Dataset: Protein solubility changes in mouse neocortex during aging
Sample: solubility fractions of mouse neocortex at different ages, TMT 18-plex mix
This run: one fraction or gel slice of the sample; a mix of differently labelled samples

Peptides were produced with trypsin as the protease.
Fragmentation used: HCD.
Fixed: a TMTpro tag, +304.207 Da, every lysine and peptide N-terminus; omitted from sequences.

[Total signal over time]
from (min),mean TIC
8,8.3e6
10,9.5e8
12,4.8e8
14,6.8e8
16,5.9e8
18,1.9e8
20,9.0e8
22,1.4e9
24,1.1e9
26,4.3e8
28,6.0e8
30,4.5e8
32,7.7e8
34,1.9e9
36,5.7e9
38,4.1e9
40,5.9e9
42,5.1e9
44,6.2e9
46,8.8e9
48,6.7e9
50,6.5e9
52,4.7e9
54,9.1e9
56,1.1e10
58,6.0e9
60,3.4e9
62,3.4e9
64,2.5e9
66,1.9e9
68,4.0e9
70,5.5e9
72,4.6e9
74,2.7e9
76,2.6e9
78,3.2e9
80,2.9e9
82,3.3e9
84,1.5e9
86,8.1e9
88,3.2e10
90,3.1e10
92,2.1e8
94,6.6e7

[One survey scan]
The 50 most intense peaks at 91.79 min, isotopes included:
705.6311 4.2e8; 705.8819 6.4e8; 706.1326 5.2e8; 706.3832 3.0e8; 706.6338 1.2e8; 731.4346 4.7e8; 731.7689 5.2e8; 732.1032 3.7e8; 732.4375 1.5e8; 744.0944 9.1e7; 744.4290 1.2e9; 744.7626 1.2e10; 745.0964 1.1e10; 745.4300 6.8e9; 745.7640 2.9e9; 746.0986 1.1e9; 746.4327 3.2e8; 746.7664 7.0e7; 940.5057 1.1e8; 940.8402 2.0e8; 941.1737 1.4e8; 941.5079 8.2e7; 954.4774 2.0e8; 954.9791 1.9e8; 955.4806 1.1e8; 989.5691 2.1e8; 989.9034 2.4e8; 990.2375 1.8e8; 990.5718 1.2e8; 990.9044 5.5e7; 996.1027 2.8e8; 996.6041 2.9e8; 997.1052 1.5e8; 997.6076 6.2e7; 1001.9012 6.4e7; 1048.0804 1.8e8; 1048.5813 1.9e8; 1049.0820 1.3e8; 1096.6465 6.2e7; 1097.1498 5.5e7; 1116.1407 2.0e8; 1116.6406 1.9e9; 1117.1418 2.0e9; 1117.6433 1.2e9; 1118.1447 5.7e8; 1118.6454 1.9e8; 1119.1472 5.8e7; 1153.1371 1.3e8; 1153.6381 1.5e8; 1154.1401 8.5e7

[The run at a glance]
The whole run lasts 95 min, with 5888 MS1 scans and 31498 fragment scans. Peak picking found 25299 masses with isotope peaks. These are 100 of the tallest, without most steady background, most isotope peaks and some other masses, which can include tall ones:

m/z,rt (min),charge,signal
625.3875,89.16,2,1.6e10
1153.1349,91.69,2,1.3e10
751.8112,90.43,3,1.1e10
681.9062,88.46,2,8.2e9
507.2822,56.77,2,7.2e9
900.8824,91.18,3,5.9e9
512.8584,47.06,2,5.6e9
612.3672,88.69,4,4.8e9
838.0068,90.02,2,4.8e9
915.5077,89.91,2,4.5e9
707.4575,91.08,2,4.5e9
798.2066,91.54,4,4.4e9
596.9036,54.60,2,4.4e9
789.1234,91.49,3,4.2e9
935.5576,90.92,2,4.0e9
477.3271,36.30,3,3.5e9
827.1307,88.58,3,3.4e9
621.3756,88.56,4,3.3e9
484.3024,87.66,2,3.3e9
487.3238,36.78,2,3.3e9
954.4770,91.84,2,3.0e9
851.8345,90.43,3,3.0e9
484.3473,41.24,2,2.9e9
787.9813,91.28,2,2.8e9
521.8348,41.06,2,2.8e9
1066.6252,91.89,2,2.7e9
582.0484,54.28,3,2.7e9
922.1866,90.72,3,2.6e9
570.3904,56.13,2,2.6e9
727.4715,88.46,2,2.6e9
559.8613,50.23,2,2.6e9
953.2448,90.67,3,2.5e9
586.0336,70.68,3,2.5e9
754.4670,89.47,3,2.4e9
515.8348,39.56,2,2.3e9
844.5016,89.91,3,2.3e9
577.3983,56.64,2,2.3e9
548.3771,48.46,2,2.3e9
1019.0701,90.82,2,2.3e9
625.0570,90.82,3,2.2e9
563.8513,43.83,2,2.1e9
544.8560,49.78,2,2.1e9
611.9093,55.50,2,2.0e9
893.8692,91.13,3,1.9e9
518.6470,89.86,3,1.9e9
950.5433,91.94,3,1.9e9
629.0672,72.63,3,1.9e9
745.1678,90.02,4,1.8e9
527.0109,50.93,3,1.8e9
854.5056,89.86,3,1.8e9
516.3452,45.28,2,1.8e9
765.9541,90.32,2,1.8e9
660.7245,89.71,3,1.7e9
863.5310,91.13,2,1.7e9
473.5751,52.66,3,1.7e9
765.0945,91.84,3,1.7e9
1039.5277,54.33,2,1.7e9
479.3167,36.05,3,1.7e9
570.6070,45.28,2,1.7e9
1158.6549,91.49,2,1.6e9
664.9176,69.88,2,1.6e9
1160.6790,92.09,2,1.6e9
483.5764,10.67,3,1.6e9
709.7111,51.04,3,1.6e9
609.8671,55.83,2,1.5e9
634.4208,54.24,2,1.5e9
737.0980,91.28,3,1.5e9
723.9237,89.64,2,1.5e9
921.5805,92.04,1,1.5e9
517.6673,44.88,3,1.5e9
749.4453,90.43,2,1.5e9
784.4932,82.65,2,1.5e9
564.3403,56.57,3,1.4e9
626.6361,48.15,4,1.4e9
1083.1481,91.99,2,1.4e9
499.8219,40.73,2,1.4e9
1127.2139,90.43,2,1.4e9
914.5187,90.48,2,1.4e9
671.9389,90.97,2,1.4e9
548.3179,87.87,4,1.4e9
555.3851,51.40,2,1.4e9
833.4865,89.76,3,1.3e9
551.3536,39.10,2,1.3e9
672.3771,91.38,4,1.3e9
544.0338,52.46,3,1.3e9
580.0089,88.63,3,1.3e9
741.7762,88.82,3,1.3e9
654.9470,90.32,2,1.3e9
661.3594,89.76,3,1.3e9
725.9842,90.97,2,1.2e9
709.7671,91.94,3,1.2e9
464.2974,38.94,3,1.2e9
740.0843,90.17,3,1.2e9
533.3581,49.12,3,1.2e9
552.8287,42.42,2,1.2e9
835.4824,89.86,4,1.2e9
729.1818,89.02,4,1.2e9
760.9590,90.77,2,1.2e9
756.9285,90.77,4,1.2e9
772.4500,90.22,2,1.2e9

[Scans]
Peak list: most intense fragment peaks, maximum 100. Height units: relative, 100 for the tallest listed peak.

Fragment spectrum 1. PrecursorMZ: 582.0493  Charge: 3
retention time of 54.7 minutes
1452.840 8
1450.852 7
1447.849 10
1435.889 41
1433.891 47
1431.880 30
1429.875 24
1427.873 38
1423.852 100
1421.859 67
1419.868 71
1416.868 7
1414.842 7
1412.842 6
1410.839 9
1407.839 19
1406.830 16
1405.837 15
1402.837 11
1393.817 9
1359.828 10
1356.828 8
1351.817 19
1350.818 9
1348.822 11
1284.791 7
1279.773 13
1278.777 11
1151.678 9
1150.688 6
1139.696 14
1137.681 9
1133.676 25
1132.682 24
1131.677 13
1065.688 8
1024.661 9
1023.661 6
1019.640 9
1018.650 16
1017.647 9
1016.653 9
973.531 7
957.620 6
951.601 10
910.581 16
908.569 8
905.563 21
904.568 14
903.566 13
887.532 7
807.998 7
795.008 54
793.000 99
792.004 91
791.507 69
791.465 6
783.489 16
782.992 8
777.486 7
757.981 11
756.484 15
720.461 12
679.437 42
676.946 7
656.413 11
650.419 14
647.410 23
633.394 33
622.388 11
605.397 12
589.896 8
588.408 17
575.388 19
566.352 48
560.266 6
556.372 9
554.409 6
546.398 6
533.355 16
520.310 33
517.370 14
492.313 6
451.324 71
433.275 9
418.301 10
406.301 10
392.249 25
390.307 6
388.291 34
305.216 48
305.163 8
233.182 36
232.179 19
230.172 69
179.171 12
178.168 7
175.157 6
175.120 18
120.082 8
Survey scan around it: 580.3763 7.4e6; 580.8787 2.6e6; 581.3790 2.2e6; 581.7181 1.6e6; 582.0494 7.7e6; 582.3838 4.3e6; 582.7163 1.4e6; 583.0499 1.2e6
Peptide: SQLKIDK, 99%
Protein: Cytochrome b-c1 complex subunit 2, mitochondrial (Uqcrc2, Q9DB77)
Labelled peaks:
305.22 → intact tag
392.25 → b1
451.32 → y1
492.31 → a2
520.31 → b2
533.36 → b4++
556.37 → y4++
566.35 → y2
589.90 → b5++
605.40 → a3
633.39 → b3
647.41 → b6++
676.95 → y6++
679.44 → y3

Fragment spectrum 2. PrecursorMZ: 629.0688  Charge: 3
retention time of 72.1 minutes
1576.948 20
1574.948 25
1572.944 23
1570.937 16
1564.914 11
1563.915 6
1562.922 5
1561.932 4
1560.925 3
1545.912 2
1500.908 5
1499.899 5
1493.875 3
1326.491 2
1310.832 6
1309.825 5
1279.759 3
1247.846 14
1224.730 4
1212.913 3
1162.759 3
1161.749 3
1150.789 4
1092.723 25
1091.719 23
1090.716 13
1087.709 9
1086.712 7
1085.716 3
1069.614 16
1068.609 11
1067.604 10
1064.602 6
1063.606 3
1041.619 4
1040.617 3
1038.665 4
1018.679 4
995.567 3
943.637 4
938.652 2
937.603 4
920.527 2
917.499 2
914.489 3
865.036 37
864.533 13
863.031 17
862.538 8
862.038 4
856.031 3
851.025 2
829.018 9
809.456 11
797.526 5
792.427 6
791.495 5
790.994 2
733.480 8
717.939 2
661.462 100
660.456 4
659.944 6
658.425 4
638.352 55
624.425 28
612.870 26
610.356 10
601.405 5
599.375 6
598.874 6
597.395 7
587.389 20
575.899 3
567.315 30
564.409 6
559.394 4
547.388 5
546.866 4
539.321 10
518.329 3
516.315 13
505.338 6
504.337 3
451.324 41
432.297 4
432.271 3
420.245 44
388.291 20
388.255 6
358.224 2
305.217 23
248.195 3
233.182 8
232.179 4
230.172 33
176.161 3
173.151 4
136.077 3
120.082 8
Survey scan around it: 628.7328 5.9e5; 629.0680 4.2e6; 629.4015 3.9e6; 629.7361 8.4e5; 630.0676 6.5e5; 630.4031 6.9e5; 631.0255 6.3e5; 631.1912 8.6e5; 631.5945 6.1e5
Peptide: DFAPGKPLK, 99%
Protein: Aconitate hydratase, mitochondrial (Aco2, Q99KI0)
Labelled peaks:
120.08 → Imm-F
305.22 → intact tag
420.25 → b1
451.32 → y1
539.32 → a2
547.39 → y4++
564.41 → y2
567.32 → b2
575.90 → y5++
587.39 → internal PGK
610.36 → a3
612.87 → b6++
624.43 → y6++
638.35 → b3
658.43 → internal APGK
659.94 → y7++
661.46 → y3
717.94 → b8++
733.48 → y8++
792.43 → b5
797.53 → internal PGKPL
1150.79 → y5
1224.73 → b6
1247.85 → y6

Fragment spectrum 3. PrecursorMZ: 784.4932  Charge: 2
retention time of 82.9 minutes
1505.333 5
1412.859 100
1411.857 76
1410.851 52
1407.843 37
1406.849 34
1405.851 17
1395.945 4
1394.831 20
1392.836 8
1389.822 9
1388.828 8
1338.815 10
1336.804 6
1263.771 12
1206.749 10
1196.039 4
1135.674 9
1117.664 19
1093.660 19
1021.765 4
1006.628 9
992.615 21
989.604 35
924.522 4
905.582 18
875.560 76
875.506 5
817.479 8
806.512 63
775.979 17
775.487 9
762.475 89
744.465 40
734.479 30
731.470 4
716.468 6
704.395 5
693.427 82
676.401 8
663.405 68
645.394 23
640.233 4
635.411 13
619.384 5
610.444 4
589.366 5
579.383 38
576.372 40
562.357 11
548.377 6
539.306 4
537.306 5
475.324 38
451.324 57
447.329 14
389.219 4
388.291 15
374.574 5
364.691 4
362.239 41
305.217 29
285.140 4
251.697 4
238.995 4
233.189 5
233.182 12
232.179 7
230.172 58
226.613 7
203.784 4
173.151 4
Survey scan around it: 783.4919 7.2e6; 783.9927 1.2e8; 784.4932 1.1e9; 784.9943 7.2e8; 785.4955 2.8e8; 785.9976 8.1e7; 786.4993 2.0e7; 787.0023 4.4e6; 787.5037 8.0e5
Peptide: GLTSVINQK, 99%
Protein: L-lactate dehydrogenase B chain (Ldhb, P16125)
Labelled peaks:
305.22 → intact tag
362.24 → b1
447.33 → a2
451.32 → y1
475.32 → b2
548.38 → a3
562.36 → y2-NH3
576.37 → b3
579.38 → y2
635.41 → a4
645.39 → b4-H2O
663.41 → b4
676.40 → y3-NH3
693.43 → y3
734.48 → a5
744.47 → b5-H2O
762.48 → b5
775.49 → prec-H2O++
775.98 → prec-NH3++
806.51 → y4
875.56 → b6
905.58 → y5
989.60 → b7
992.62 → y6
1093.66 → y7
1117.66 → b8
1206.75 → y8

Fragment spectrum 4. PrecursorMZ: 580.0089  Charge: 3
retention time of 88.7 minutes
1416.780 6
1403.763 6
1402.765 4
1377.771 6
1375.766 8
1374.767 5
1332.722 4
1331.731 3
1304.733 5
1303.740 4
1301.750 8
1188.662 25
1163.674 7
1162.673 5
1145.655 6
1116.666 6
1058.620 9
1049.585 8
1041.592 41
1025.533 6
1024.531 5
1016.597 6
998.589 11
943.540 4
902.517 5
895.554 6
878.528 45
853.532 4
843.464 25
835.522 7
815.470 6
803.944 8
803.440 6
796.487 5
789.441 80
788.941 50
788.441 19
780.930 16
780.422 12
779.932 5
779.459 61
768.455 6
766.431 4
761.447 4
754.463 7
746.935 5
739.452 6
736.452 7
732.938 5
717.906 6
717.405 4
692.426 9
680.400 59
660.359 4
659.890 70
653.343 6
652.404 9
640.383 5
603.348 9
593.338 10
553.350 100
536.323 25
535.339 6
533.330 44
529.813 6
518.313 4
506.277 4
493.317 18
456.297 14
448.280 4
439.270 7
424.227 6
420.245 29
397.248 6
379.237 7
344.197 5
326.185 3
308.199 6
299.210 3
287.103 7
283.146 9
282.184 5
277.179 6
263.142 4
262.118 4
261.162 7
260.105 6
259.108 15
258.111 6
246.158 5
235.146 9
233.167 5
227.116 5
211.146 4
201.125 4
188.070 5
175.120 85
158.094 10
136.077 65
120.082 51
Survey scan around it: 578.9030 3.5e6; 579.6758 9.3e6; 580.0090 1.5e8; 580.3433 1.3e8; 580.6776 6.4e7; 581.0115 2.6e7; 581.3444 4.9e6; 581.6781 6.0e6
Peptide: DLFYVSRPPLAR, 99%
Protein: Ras/Rap GTPase-activating protein SynGAP (Syngap1, F6SEU4)
Labelled peaks:
120.08 → Imm-F
136.08 → Imm-Y
158.09 → y1-NH3
175.12 → y1
211.15 → internal PL
233.17 → internal LF-CO
235.15 → internal YV-CO
246.16 → y2
261.16 → internal LF
263.14 → internal YV
277.18 → y5++
282.18 → internal PLA
308.20 → internal PPL
379.24 → internal PPLA
420.25 → b1
424.23 → internal LFY
439.27 → y4-NH3
448.28 → y8++
456.30 → y4
506.28 → internal YVSR
529.81 → y9++
533.33 → b2
536.32 → y5-NH3
553.35 → y5
593.34 → b7++
603.35 → y10++
652.40 → a3
659.89 → y11++
680.40 → b3
692.43 → y6-NH3
746.94 → b10++
779.46 → y7-NH3
796.49 → y7
815.47 → a4
843.46 → b4
878.53 → y8-NH3
895.55 → y8
1041.59 → y9-NH3
1058.62 → y9
1188.66 → y10-NH3
1301.75 → y11-NH3

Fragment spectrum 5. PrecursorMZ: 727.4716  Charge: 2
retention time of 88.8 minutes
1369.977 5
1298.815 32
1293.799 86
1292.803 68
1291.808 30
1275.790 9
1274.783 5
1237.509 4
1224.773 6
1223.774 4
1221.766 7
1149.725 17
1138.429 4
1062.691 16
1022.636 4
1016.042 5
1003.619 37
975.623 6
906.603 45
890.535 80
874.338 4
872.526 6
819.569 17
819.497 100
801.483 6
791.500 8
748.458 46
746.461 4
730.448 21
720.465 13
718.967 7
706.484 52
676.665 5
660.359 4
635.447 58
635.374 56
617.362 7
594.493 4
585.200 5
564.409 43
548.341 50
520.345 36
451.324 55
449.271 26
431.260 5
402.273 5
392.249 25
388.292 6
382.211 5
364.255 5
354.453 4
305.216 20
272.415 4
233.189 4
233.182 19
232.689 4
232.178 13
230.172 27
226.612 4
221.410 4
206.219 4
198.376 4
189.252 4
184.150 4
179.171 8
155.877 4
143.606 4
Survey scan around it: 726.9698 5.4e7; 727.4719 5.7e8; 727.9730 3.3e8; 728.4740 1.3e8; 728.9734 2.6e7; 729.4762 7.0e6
Peptide: SGVSLAALK, 99%
Protein: Histone H1.3 (H1-3, P43277) (or a close relative)
Labelled peaks:
305.22 → intact tag
364.26 → a1
392.25 → b1
431.26 → b2-H2O
449.27 → b2
451.32 → y1
520.35 → a3
548.34 → b3
564.41 → y2
617.36 → b4-H2O
635.37 → b4
635.45 → y3
706.48 → y4
720.47 → a5
730.45 → b5-H2O
748.46 → b5
791.50 → a6
801.48 → b6-H2O
819.50 → b6
819.57 → y5
872.53 → b7-H2O
890.54 → b7
906.60 → y6
975.62 → a8
1003.62 → b8
1062.69 → y8

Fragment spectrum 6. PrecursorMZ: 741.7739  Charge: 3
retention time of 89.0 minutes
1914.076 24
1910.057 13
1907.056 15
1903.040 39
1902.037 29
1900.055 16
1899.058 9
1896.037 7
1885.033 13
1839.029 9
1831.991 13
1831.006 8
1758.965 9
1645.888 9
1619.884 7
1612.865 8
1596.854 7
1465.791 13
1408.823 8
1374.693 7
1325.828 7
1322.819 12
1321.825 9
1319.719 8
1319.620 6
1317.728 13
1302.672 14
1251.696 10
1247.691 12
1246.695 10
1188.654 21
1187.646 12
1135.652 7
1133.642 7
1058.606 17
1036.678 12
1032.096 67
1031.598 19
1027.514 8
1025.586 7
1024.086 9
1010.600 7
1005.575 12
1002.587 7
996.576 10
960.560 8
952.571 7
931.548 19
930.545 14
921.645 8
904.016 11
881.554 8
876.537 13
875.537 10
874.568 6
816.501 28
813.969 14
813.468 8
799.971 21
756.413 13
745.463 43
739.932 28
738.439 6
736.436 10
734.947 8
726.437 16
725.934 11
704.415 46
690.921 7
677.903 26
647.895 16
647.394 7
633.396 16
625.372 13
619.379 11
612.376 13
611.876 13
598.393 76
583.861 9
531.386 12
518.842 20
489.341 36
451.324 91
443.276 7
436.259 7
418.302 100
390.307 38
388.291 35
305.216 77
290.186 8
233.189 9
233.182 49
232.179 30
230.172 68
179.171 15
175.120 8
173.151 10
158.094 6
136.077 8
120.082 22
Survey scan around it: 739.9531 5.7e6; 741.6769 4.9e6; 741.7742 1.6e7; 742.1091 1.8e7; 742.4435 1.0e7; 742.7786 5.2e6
Peptide: IAKDEGANAFFK, 99%
Protein: ADP/ATP translocase 1 (Slc25a4, P48962)
Labelled peaks:
120.08 → Imm-F
305.22 → intact tag
390.31 → a1
418.30 → b1
451.32 → y1
489.34 → b2
518.84 → b4++
598.39 → y2
611.88 → b6++
612.38 → b6++ iso1
619.38 → internal AKD
647.39 → b7++
704.42 → b8++
739.93 → b9++
745.46 → y3
813.47 → b10++
813.97 → b10++ iso1
816.50 → y4
921.65 → b3
930.55 → y5
1036.68 → b4
1058.61 → y7
1187.65 → y8
1302.67 → y9

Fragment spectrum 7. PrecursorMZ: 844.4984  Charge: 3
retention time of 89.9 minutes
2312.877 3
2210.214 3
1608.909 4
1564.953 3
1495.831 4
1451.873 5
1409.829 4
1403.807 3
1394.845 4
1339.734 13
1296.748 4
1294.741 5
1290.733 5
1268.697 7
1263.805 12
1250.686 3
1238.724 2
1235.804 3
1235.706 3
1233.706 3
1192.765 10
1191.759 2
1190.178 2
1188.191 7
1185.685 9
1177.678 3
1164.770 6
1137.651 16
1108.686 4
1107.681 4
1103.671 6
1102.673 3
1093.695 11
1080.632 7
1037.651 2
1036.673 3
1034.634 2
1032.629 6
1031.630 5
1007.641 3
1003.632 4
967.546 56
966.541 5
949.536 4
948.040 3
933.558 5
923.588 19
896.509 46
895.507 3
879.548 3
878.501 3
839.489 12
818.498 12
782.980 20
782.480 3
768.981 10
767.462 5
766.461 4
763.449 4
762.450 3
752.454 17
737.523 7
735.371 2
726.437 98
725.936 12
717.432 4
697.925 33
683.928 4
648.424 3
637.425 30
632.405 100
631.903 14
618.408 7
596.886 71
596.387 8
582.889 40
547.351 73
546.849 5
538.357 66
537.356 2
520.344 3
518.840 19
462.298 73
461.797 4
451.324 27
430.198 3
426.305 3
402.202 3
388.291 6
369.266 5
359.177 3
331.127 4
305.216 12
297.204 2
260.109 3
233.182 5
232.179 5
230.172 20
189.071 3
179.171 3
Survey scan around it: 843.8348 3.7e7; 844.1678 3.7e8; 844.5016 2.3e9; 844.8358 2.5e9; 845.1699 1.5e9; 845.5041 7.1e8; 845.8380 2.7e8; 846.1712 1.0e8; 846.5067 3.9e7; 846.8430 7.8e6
Peptide: KADIGVAMGIAGSDVSK, 99%
Protein: Sodium/potassium-transporting ATPase subunit alpha-3 (Atp1a3, Q6PIC6)
Labelled peaks:
189.07 → internal MG
260.11 → internal AMG
305.22 → intact tag
331.13 → internal AGSD
359.18 → internal GVAM
369.27 → b1++
451.32 → y1
462.30 → b3++
518.84 → b4++
520.34 → y2-H2O
538.36 → y2
547.35 → b5++
596.89 → b6++
632.41 → b7++
637.43 → y3
697.93 → b8++
717.43 → b9-H2O++
726.44 → b9++
737.52 → b1
752.45 → y4
782.98 → b10++
818.50 → b11++
839.49 → y5
878.50 → y6-H2O
896.51 → y6
923.59 → b3
948.04 → b14++
949.54 → y7-H2O
967.55 → y7
1036.67 → b4
1080.63 → y8
1093.70 → b5
1137.65 → y9
1164.77 → a6
1192.77 → b6
1235.80 → a7
1250.69 → y10-H2O
1263.81 → b7
1268.70 → y10
1339.73 → y11
1394.85 → b8
1451.87 → b9
1495.83 → y13
1564.95 → b10
1608.91 → y14

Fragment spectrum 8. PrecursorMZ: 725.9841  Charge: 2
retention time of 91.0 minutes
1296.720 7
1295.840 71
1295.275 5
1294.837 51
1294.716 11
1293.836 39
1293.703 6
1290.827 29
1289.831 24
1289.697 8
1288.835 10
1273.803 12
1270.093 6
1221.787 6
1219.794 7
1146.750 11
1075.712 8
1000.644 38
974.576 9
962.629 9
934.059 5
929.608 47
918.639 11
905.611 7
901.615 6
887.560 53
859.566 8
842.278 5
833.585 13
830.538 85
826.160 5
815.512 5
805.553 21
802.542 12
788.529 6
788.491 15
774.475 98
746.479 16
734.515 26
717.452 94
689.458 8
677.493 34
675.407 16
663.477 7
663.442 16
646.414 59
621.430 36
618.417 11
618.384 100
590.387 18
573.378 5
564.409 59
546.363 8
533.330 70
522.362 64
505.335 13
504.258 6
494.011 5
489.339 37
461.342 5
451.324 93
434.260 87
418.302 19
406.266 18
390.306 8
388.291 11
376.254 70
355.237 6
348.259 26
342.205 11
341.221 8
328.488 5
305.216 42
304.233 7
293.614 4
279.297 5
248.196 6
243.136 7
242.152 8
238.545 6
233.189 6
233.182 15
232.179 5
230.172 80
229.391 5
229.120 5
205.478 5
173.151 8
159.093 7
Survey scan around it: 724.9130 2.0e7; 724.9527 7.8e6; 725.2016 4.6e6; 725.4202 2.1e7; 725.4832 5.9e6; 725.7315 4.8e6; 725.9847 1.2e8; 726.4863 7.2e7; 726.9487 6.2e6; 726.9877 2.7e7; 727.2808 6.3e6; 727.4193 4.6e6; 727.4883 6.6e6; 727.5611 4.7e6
Peptide: ALEVLVAK, 99%
Protein: Aldo-keto reductase family 1 member A1 (Akr1a1, Q9JII6)
Labelled peaks:
305.22 → intact tag
342.21 → internal LEV
348.26 → a1
376.25 → b1
451.32 → y1
461.34 → a2
489.34 → b2
505.34 → y2-NH3
522.36 → y2
590.39 → a3
618.38 → b3
621.43 → y3
689.46 → a4
717.45 → b4
734.52 → y4
802.54 → a5
830.54 → b5
833.59 → y5
901.62 → a6
929.61 → b6
962.63 → y6
1000.64 → b7
1075.71 → y7

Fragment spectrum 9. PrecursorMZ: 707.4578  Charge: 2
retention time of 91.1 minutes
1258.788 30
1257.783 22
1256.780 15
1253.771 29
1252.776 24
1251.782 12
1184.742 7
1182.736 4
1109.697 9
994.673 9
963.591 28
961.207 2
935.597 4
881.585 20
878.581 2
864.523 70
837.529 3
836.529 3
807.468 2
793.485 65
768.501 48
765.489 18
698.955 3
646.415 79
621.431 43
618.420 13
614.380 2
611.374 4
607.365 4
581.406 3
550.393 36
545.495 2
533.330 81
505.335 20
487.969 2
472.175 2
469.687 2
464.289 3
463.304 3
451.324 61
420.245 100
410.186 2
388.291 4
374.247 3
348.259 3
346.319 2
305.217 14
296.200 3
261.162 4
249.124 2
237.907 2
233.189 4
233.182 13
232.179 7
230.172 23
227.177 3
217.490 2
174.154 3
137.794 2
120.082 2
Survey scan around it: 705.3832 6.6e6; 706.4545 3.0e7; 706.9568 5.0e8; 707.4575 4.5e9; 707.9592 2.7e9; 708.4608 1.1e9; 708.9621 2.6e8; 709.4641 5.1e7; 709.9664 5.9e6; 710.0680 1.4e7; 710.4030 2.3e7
Peptide: DIIFAVK, 99%
Protein: Pyruvate dehydrogenase E1 component subunit beta, mitochondrial (Pdhb, Q9D051)
Labelled peaks:
120.08 → Imm-F
227.18 → internal II
261.16 → internal IF
305.22 → intact tag
374.25 → internal IIF
420.25 → b1
451.32 → y1
505.34 → a2
533.33 → b2
550.39 → y2
618.42 → a3
621.43 → y3
646.42 → b3
765.49 → a4
768.50 → y4
793.49 → b4
836.53 → a5
864.52 → b5
881.59 → y5
935.60 → a6
963.59 → b6
994.67 → y6

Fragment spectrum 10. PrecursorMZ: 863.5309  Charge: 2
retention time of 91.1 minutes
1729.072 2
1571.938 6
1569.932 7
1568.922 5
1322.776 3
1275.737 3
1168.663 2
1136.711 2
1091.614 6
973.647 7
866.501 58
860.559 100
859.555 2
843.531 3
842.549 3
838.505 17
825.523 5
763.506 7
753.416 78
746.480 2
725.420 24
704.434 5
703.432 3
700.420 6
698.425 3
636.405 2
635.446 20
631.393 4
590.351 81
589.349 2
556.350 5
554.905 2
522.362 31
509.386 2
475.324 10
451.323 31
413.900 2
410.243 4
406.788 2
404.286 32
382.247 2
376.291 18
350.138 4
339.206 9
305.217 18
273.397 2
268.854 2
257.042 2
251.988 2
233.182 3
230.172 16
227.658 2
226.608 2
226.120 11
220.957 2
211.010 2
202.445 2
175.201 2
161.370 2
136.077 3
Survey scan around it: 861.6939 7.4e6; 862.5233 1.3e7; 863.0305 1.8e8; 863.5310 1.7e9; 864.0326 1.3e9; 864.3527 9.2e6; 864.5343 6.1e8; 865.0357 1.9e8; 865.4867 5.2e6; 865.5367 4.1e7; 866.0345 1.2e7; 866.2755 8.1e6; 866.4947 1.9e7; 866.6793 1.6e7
Peptide: VADYIPQLAK, 99%
Protein: Glutaminase kidney isoform, mitochondrial (Gls, D3Z7P3)
Labelled peaks:
136.08 → Imm-Y
226.12 → internal PQ
305.22 → intact tag
339.21 → internal IPQ
350.14 → internal ADY
376.29 → a1
404.29 → b1
410.24 → internal PQLA
451.32 → y1
475.32 → b2
522.36 → y2
590.35 → b3
635.45 → y3
725.42 → a4
746.48 → y4-NH3
753.42 → b4
763.51 → y4
838.51 → a5
843.53 → y5-NH3
860.56 → y5
866.50 → b5
973.65 → y6
1091.61 → b7
1136.71 → y7
1275.74 → b9
1322.78 → y9

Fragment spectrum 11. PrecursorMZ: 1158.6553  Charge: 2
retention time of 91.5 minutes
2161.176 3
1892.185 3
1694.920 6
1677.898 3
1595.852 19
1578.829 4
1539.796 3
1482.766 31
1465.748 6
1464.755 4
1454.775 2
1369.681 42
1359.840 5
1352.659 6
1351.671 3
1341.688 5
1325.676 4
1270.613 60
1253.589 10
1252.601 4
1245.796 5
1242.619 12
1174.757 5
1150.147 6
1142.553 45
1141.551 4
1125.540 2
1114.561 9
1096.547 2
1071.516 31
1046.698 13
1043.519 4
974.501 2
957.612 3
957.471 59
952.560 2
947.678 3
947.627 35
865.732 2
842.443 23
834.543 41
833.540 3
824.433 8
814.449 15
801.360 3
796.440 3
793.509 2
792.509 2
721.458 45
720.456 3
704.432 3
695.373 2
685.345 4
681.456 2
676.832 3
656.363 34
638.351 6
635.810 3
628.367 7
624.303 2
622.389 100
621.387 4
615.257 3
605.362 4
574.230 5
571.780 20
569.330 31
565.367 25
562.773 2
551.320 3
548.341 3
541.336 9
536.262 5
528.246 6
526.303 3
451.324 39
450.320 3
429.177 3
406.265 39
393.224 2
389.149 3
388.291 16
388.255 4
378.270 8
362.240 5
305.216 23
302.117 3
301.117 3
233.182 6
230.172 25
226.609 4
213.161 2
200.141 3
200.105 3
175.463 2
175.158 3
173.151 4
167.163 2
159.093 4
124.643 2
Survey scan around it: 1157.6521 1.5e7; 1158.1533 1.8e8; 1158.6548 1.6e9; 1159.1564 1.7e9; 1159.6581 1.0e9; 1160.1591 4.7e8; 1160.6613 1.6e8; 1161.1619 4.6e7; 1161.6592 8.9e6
Peptide: TYSWDNAQVLLVGNK, 65% or TYSWDNAQVILVGNK, 35%
Mass alone cannot separate the I and L versions.
Protein: Ras-related protein Rab-3A (Rab3a, P63011) (or a close relative)
Labelled peaks for the first candidate:
159.09 → Imm-W
200.11 → internal AQ
213.16 → internal VL
301.12 → internal DNA
302.12 → internal WD
305.22 → intact tag
378.27 → a1
389.15 → internal SWD
406.27 → b1
429.18 → internal DNAQ
451.32 → y1
541.34 → a2
548.34 → y2-NH3
551.32 → b2-H2O
565.37 → y2
569.33 → b2
605.36 → y3-NH3
622.39 → y3
628.37 → a3
638.35 → b3-H2O
656.36 → b3
704.43 → y4-NH3
721.46 → y4
814.45 → a4
824.43 → b4-H2O
834.54 → y5
842.44 → b4
947.63 → y6
957.47 → b5
1043.52 → a6
1046.70 → y7
1071.52 → b6
1114.56 → a7
1142.55 → b7
1150.15 → prec-NH3++
1174.76 → y8
1242.62 → a8
1245.80 → y9
1252.60 → b8-H2O
1253.59 → b8-NH3
1270.61 → b8
1341.69 → a9
1351.67 → b9-H2O
1352.66 → b9-NH3
1359.84 → y10
1369.68 → b9
1454.78 → a10
1464.76 → b10-H2O
1465.75 → b10-NH3
1482.77 → b10
1578.83 → b11-NH3
1595.85 → b11
1677.90 → b12-NH3
1694.92 → b12

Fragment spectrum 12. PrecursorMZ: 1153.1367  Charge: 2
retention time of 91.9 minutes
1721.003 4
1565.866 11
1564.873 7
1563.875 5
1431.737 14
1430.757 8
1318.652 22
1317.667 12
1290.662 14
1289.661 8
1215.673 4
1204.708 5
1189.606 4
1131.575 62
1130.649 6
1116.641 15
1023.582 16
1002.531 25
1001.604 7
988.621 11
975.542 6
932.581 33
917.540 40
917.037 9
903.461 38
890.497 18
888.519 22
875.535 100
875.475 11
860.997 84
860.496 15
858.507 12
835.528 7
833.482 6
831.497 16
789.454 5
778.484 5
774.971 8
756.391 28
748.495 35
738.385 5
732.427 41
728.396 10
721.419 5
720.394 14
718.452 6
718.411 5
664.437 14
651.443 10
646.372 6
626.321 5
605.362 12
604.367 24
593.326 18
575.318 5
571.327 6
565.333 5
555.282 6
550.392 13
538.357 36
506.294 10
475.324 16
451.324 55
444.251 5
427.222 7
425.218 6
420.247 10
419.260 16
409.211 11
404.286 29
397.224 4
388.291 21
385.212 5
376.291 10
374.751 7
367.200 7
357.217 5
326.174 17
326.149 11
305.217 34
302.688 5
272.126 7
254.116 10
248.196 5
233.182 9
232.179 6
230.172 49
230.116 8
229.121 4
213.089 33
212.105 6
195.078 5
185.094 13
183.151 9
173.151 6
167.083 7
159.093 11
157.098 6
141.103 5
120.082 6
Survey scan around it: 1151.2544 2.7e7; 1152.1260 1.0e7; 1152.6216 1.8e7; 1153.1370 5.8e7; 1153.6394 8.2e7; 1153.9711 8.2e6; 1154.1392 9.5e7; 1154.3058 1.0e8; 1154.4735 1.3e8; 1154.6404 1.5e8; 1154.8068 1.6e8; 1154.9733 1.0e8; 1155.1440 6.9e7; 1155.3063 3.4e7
Peptide: NSSYFVEWIPNNVK, 99%
Protein: Tubulin beta-4B chain (Tubb4b, P68372) (or a close relative)
Labelled peaks:
120.08 → Imm-F
159.09 → Imm-W
305.22 → intact tag
326.15 → internal PNN
397.22 → internal WIP
419.26 → b1
425.22 → internal PNNV
451.32 → y1
506.29 → b2
550.39 → y2
565.33 → a3
575.32 → b3-H2O
593.33 → b3
664.44 → y3
728.40 → a4
738.39 → b4-H2O
756.39 → b4
778.48 → y4
858.51 → y5-NH3
875.54 → y5
903.46 → b5
988.62 → y6
1002.53 → b6
1131.58 → b7

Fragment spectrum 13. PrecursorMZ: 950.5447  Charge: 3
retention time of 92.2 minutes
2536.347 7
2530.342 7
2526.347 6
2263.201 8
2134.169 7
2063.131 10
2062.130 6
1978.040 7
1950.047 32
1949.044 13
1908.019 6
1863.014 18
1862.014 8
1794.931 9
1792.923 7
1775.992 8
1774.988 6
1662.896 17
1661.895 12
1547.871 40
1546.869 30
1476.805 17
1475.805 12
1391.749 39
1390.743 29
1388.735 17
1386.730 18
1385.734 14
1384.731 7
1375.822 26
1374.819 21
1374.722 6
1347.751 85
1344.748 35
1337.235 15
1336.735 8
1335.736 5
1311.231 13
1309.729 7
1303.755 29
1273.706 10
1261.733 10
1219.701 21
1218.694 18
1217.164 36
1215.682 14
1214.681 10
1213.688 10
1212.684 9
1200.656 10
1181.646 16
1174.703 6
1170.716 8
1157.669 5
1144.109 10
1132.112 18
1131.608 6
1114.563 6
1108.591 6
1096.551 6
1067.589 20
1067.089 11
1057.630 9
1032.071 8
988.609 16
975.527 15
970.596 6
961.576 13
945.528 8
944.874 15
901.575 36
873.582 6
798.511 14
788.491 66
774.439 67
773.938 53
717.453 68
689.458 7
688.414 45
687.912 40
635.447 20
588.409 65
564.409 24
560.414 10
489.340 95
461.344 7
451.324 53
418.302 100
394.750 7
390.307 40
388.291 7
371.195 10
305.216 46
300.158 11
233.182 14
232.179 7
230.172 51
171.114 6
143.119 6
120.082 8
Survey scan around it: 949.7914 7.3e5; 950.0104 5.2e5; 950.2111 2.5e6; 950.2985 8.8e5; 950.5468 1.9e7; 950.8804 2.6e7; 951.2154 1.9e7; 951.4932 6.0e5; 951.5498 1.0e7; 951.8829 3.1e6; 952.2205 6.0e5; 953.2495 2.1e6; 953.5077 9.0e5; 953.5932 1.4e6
Peptide: LAVEALSSLDGDLSGRYYALK, 99%
Protein: Creatine kinase B-type (Ckb, Q04447)
Labelled peaks:
143.12 → internal AV-CO
171.11 → internal AV
300.16 → internal AVE
305.22 → intact tag
371.20 → internal AVEA
390.31 → a1
418.30 → b1
451.32 → y1
461.34 → a2
489.34 → b2
560.41 → a3
564.41 → y2
588.41 → b3
635.45 → y3
687.91 → y9++
688.41 → y9++ iso1
689.46 → a4
717.45 → b4
773.94 → y11++
774.44 → y11++ iso1
788.49 → b5
798.51 → y4
873.58 → a6
901.58 → b6
944.87 → prec-NH3+++
961.58 → y5
970.60 → b7-H2O
988.61 → b7
1057.63 → b8-H2O
1067.09 → y17++
1067.59 → y17++ iso1
1131.61 → y18++
1157.67 → y7-NH3
1170.72 → b9-H2O
1174.70 → y7
1261.73 → y8
1303.76 → b10
1374.82 → y9
1375.82 → y9 iso1
1475.81 → b12
1476.81 → b12 iso1
1546.87 → y11
1547.87 → y11 iso1
1661.90 → y12
1662.90 → y12 iso1
1774.99 → y13
1775.99 → y13 iso1
1862.01 → y14
1863.01 → y14 iso1
1949.04 → y15
2062.13 → y16
2063.13 → y16 iso1

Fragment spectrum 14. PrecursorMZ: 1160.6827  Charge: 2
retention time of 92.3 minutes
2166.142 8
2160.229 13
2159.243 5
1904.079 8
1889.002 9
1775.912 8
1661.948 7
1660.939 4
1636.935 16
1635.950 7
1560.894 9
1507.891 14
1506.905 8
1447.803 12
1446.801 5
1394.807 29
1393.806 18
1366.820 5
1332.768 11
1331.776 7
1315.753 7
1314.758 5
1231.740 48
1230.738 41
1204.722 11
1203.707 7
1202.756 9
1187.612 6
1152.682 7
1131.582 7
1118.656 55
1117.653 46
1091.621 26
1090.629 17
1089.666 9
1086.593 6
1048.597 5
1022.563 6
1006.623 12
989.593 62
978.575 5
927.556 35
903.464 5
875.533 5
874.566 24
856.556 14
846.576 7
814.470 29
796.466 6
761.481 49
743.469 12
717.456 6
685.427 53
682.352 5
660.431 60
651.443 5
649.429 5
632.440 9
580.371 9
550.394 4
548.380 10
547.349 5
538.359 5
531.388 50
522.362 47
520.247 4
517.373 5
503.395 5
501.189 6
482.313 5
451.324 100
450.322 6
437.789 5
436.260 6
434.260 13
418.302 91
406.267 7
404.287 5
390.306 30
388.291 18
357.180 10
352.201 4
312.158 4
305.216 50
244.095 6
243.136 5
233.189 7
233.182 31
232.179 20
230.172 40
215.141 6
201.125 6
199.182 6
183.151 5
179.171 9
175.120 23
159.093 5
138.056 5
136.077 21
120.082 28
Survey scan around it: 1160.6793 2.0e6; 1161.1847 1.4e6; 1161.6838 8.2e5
Peptide: LLETIDQLYLEYAK, 99%
Protein: Alpha-actinin-1 (Actn1, Q7TPR4)
Labelled peaks:
136.08 → Imm-Y
215.14 → internal TI
243.14 → internal LE
244.10 → internal DQ
305.22 → intact tag
357.18 → internal IDQ
390.31 → a1
418.30 → b1
451.32 → y1
503.40 → a2
520.25 → internal DQLY
522.36 → y2
531.39 → b2
632.44 → a3
660.43 → b3
685.43 → y3
743.47 → b4-H2O
761.48 → b4
796.47 → y4-H2O
814.47 → y4
856.56 → b5-H2O
874.57 → b5
927.56 → y5
989.59 → b6
1090.63 → y6
1117.65 → b7
1118.66 → b7 iso1
1203.71 → y7
1230.74 → b8
1231.74 → b8 iso1
1331.78 → y8
1332.77 → y8 iso1
1393.81 → b9
1394.81 → b9 iso1
1446.80 → y9
1660.94 → y11
1661.95 → y11 iso1

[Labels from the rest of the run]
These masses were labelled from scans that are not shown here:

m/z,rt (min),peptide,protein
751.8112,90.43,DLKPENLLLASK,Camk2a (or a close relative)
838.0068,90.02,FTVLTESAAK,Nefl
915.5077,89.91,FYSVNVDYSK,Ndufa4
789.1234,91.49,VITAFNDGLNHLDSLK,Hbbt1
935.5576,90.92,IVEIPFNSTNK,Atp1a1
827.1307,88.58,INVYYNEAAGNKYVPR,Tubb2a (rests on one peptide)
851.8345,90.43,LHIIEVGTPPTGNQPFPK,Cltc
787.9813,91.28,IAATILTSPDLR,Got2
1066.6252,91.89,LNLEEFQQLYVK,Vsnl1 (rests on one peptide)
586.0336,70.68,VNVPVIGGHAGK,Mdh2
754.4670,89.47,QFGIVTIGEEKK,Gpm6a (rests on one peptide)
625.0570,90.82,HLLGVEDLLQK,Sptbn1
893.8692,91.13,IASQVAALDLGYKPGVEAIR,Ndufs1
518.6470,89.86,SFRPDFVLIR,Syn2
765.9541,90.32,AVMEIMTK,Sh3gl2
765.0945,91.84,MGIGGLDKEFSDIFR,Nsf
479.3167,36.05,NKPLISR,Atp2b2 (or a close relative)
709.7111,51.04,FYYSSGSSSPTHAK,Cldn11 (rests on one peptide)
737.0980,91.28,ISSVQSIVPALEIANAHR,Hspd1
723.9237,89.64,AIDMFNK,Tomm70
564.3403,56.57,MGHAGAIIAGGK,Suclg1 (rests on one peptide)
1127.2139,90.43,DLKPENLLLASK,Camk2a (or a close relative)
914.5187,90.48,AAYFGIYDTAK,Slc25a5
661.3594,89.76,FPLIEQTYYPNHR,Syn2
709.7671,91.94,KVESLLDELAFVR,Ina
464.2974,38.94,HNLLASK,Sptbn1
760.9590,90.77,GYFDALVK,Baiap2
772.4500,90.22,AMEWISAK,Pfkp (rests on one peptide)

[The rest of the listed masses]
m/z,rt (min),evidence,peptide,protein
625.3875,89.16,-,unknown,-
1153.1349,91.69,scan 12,NSSYFVEWIPNNVK,Tubb4b (or a close relative)
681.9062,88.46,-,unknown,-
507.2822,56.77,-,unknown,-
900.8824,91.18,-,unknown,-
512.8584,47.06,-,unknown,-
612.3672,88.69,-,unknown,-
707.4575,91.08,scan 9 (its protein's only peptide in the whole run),DIIFAVK,Pdhb (rests on one peptide)
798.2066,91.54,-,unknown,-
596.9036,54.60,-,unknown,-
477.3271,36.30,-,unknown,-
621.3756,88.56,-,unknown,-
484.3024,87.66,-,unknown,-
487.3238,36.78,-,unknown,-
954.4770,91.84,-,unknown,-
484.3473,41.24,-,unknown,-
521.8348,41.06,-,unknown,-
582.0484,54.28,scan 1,SQLKIDK,Uqcrc2
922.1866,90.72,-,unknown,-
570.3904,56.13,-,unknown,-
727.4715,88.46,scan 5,SGVSLAALK,H1-3 (or a close relative)
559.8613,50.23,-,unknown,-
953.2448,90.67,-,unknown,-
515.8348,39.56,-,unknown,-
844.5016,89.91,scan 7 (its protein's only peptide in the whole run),KADIGVAMGIAGSDVSK,Atp1a3 (rests on one peptide)
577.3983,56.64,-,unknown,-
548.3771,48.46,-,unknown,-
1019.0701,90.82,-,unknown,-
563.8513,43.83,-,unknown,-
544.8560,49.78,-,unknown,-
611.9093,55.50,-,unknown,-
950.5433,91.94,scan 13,LAVEALSSLDGDLSGRYYALK,Ckb
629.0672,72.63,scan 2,DFAPGKPLK,Aco2
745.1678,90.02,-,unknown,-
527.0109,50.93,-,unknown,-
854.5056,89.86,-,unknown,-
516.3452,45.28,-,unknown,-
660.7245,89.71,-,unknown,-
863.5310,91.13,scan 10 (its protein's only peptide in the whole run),VADYIPQLAK,Gls (rests on one peptide)
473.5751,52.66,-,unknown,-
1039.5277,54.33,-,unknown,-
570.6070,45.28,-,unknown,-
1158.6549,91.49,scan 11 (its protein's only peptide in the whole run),TYSWDNAQVLLVGNK (I or L uncertain),Rab3a (or a close relative) (rests on one peptide)
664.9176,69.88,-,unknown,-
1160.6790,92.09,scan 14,LLETIDQLYLEYAK,Actn1
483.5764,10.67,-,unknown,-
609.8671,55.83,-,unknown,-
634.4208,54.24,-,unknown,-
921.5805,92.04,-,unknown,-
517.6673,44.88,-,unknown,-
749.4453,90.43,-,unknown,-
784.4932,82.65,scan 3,GLTSVINQK,Ldhb
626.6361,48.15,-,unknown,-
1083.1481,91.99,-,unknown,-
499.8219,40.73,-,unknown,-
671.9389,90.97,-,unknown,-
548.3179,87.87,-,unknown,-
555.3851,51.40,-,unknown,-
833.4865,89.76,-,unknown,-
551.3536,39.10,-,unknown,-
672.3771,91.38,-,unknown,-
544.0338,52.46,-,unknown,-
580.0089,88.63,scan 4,DLFYVSRPPLAR,Syngap1
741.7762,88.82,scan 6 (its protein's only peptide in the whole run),IAKDEGANAFFK,Slc25a4 (rests on one peptide)
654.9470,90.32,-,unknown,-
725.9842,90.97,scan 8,ALEVLVAK,Akr1a1
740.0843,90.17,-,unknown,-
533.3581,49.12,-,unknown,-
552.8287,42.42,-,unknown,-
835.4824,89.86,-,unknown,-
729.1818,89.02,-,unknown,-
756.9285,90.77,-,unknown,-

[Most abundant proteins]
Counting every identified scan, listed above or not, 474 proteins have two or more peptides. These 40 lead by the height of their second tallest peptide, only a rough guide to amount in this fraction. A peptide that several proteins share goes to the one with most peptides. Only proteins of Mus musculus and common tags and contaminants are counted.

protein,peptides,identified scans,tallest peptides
"Actin, cytoplasmic 2 (Actg1, P63260) (or a close relative)",8,25,1.2e10 2.8e9 1.0e8
"Glyceraldehyde-3-phosphate dehydrogenase (Gapdh, P16858)",4,105,7.9e9 1.7e9 5.8e7
"Synapsin-2 (Syn2, Q64332)",2,4,1.9e9 1.3e9
"Spectrin beta chain, non-erythrocytic 1 (Sptbn1, Q62261)",5,28,2.2e9 1.2e9 1.0e9
"Histone H1.3 (H1-3, P43277) (or a close relative)",4,11,2.6e9 9.0e8 7.5e6
"NADH dehydrogenase [ubiquinone] iron-sulfur protein 2, mitochondrial (Ndufs2, Q91WD5)",3,8,8.7e8 8.1e8 4.6e7
"Alpha-internexin (Ina, P46660)",6,20,1.2e9 7.9e8 1.2e8
"Heat shock protein HSP 90-alpha (Hsp90aa1, P07901)",7,12,8.2e8 6.2e8 5.5e8
"Glycogen phosphorylase, brain form (Pygb, Q8CI94)",5,27,7.5e8 5.9e8 1.3e8
"Hexokinase-1 (Hk1, P17710)",4,49,6.5e8 5.7e8 4.7e8
"Calcium/calmodulin-dependent protein kinase type II subunit alpha (Camk2a, P11798)",5,40,1.4e9 5.3e8 4.6e8
"BAR/IMD domain-containing adapter protein 2 (Baiap2, Q8BKX1)",3,6,1.2e9 5.2e8 4.3e6
"Mitochondrial import receptor subunit TOM70 (Tomm70, Q9CZW5)",2,10,1.5e9 5.1e8
"V-type proton ATPase 116 kDa subunit a 1 (Atp6v0a1, Q9Z1G4)",2,22,5.6e8 4.9e8
"Tubulin beta-4B chain (Tubb4b, P68372)",5,28,1.3e10 4.3e8 1.4e8
"Plasma membrane calcium-transporting ATPase 1 (Atp2b1, G5E829)",3,9,1.4e9 4.2e8 2.1e7
"Apolipoprotein E (Apoe, P08226)",3,4,4.2e8 3.7e8 1.4e6
"Core histone macro-H2A.1 (Macroh2a1, Q9QZQ8)",2,4,8.3e8 3.6e8
"Cytoplasmic dynein 1 heavy chain 1 (Dync1h1, Q9JHU4)",10,24,2.8e8 2.8e8 5.4e7
"ATP synthase F(1) complex subunit alpha, mitochondrial (Atp5f1a, Q03265)",4,33,9.7e8 2.6e8 1.3e8
"NADH-ubiquinone oxidoreductase 75 kDa subunit, mitochondrial (Ndufs1, Q91VD9)",5,19,1.9e9 2.6e8 7.7e7
"Puromycin-sensitive aminopeptidase (Npepps, Q11011)",3,6,4.2e8 2.6e8 1.5e6
"Reticulon-4 (Rtn4, Q99P72)",4,9,3.4e8 2.3e8 4.1e6
"L-lactate dehydrogenase B chain (Ldhb, P16125)",3,41,1.5e9 1.9e8 1.0e7
"Cytochrome b-c1 complex subunit 2, mitochondrial (Uqcrc2, Q9DB77)",4,16,2.7e9 1.9e8 3.1e7
"Plectin (Plec, Q9QXS1)",10,21,2.0e8 1.8e8 3.0e7
"Serine/threonine-protein phosphatase 2A catalytic subunit beta isoform (Ppp2cb, P62715) (or a close relative)",2,5,3.0e8 1.8e8
"Methylmalonate-semialdehyde/malonate-semialdehyde dehydrogenase [acylating], mitochondrial (Aldh6a1, Q9EQ20)",3,6,8.9e8 1.7e8 1.7e7
"Disks large-associated protein 1 (Dlgap1, Q9D415)",2,12,3.5e8 1.5e8
"Striatin-3 (Strn3, Q9ERG2) (or a close relative)",2,4,1.6e8 1.5e8
"Alpha-actinin-1 (Actn1, Q7TPR4)",2,7,1.6e9 1.4e8
"Sarcoplasmic/endoplasmic reticulum calcium ATPase 2 (Atp2a2, O55143)",4,26,6.1e8 1.3e8 1.0e8
"Amine oxidase [flavin-containing] B (Maob, Q8BW75)",2,16,3.3e8 1.3e8
"Polyadenylate-binding protein 1 (Pabpc1, P29341)",4,5,6.0e8 1.3e8 7.2e7
"Heat shock cognate 71 kDa protein (Hspa8, P63017)",3,4,8.0e8 1.3e8 6.9e7
"Aspartate aminotransferase, mitochondrial (Got2, P05202)",2,4,2.8e9 1.3e8
"Heat shock 70 kDa protein 12A (Hspa12a, Q8K0U4)",4,21,8.7e8 1.2e8 1.1e8
"T-complex protein 1 subunit theta (Cct8, P42932)",3,6,5.4e8 1.2e8 4.2e6
"Myc box-dependent-interacting protein 1 (Bin1, O08539)",2,5,3.1e8 1.2e8
"Sodium/potassium-transporting ATPase subunit beta-1 (Atp1b1, P14094)",4,24,2.9e8 1.0e8 3.9e7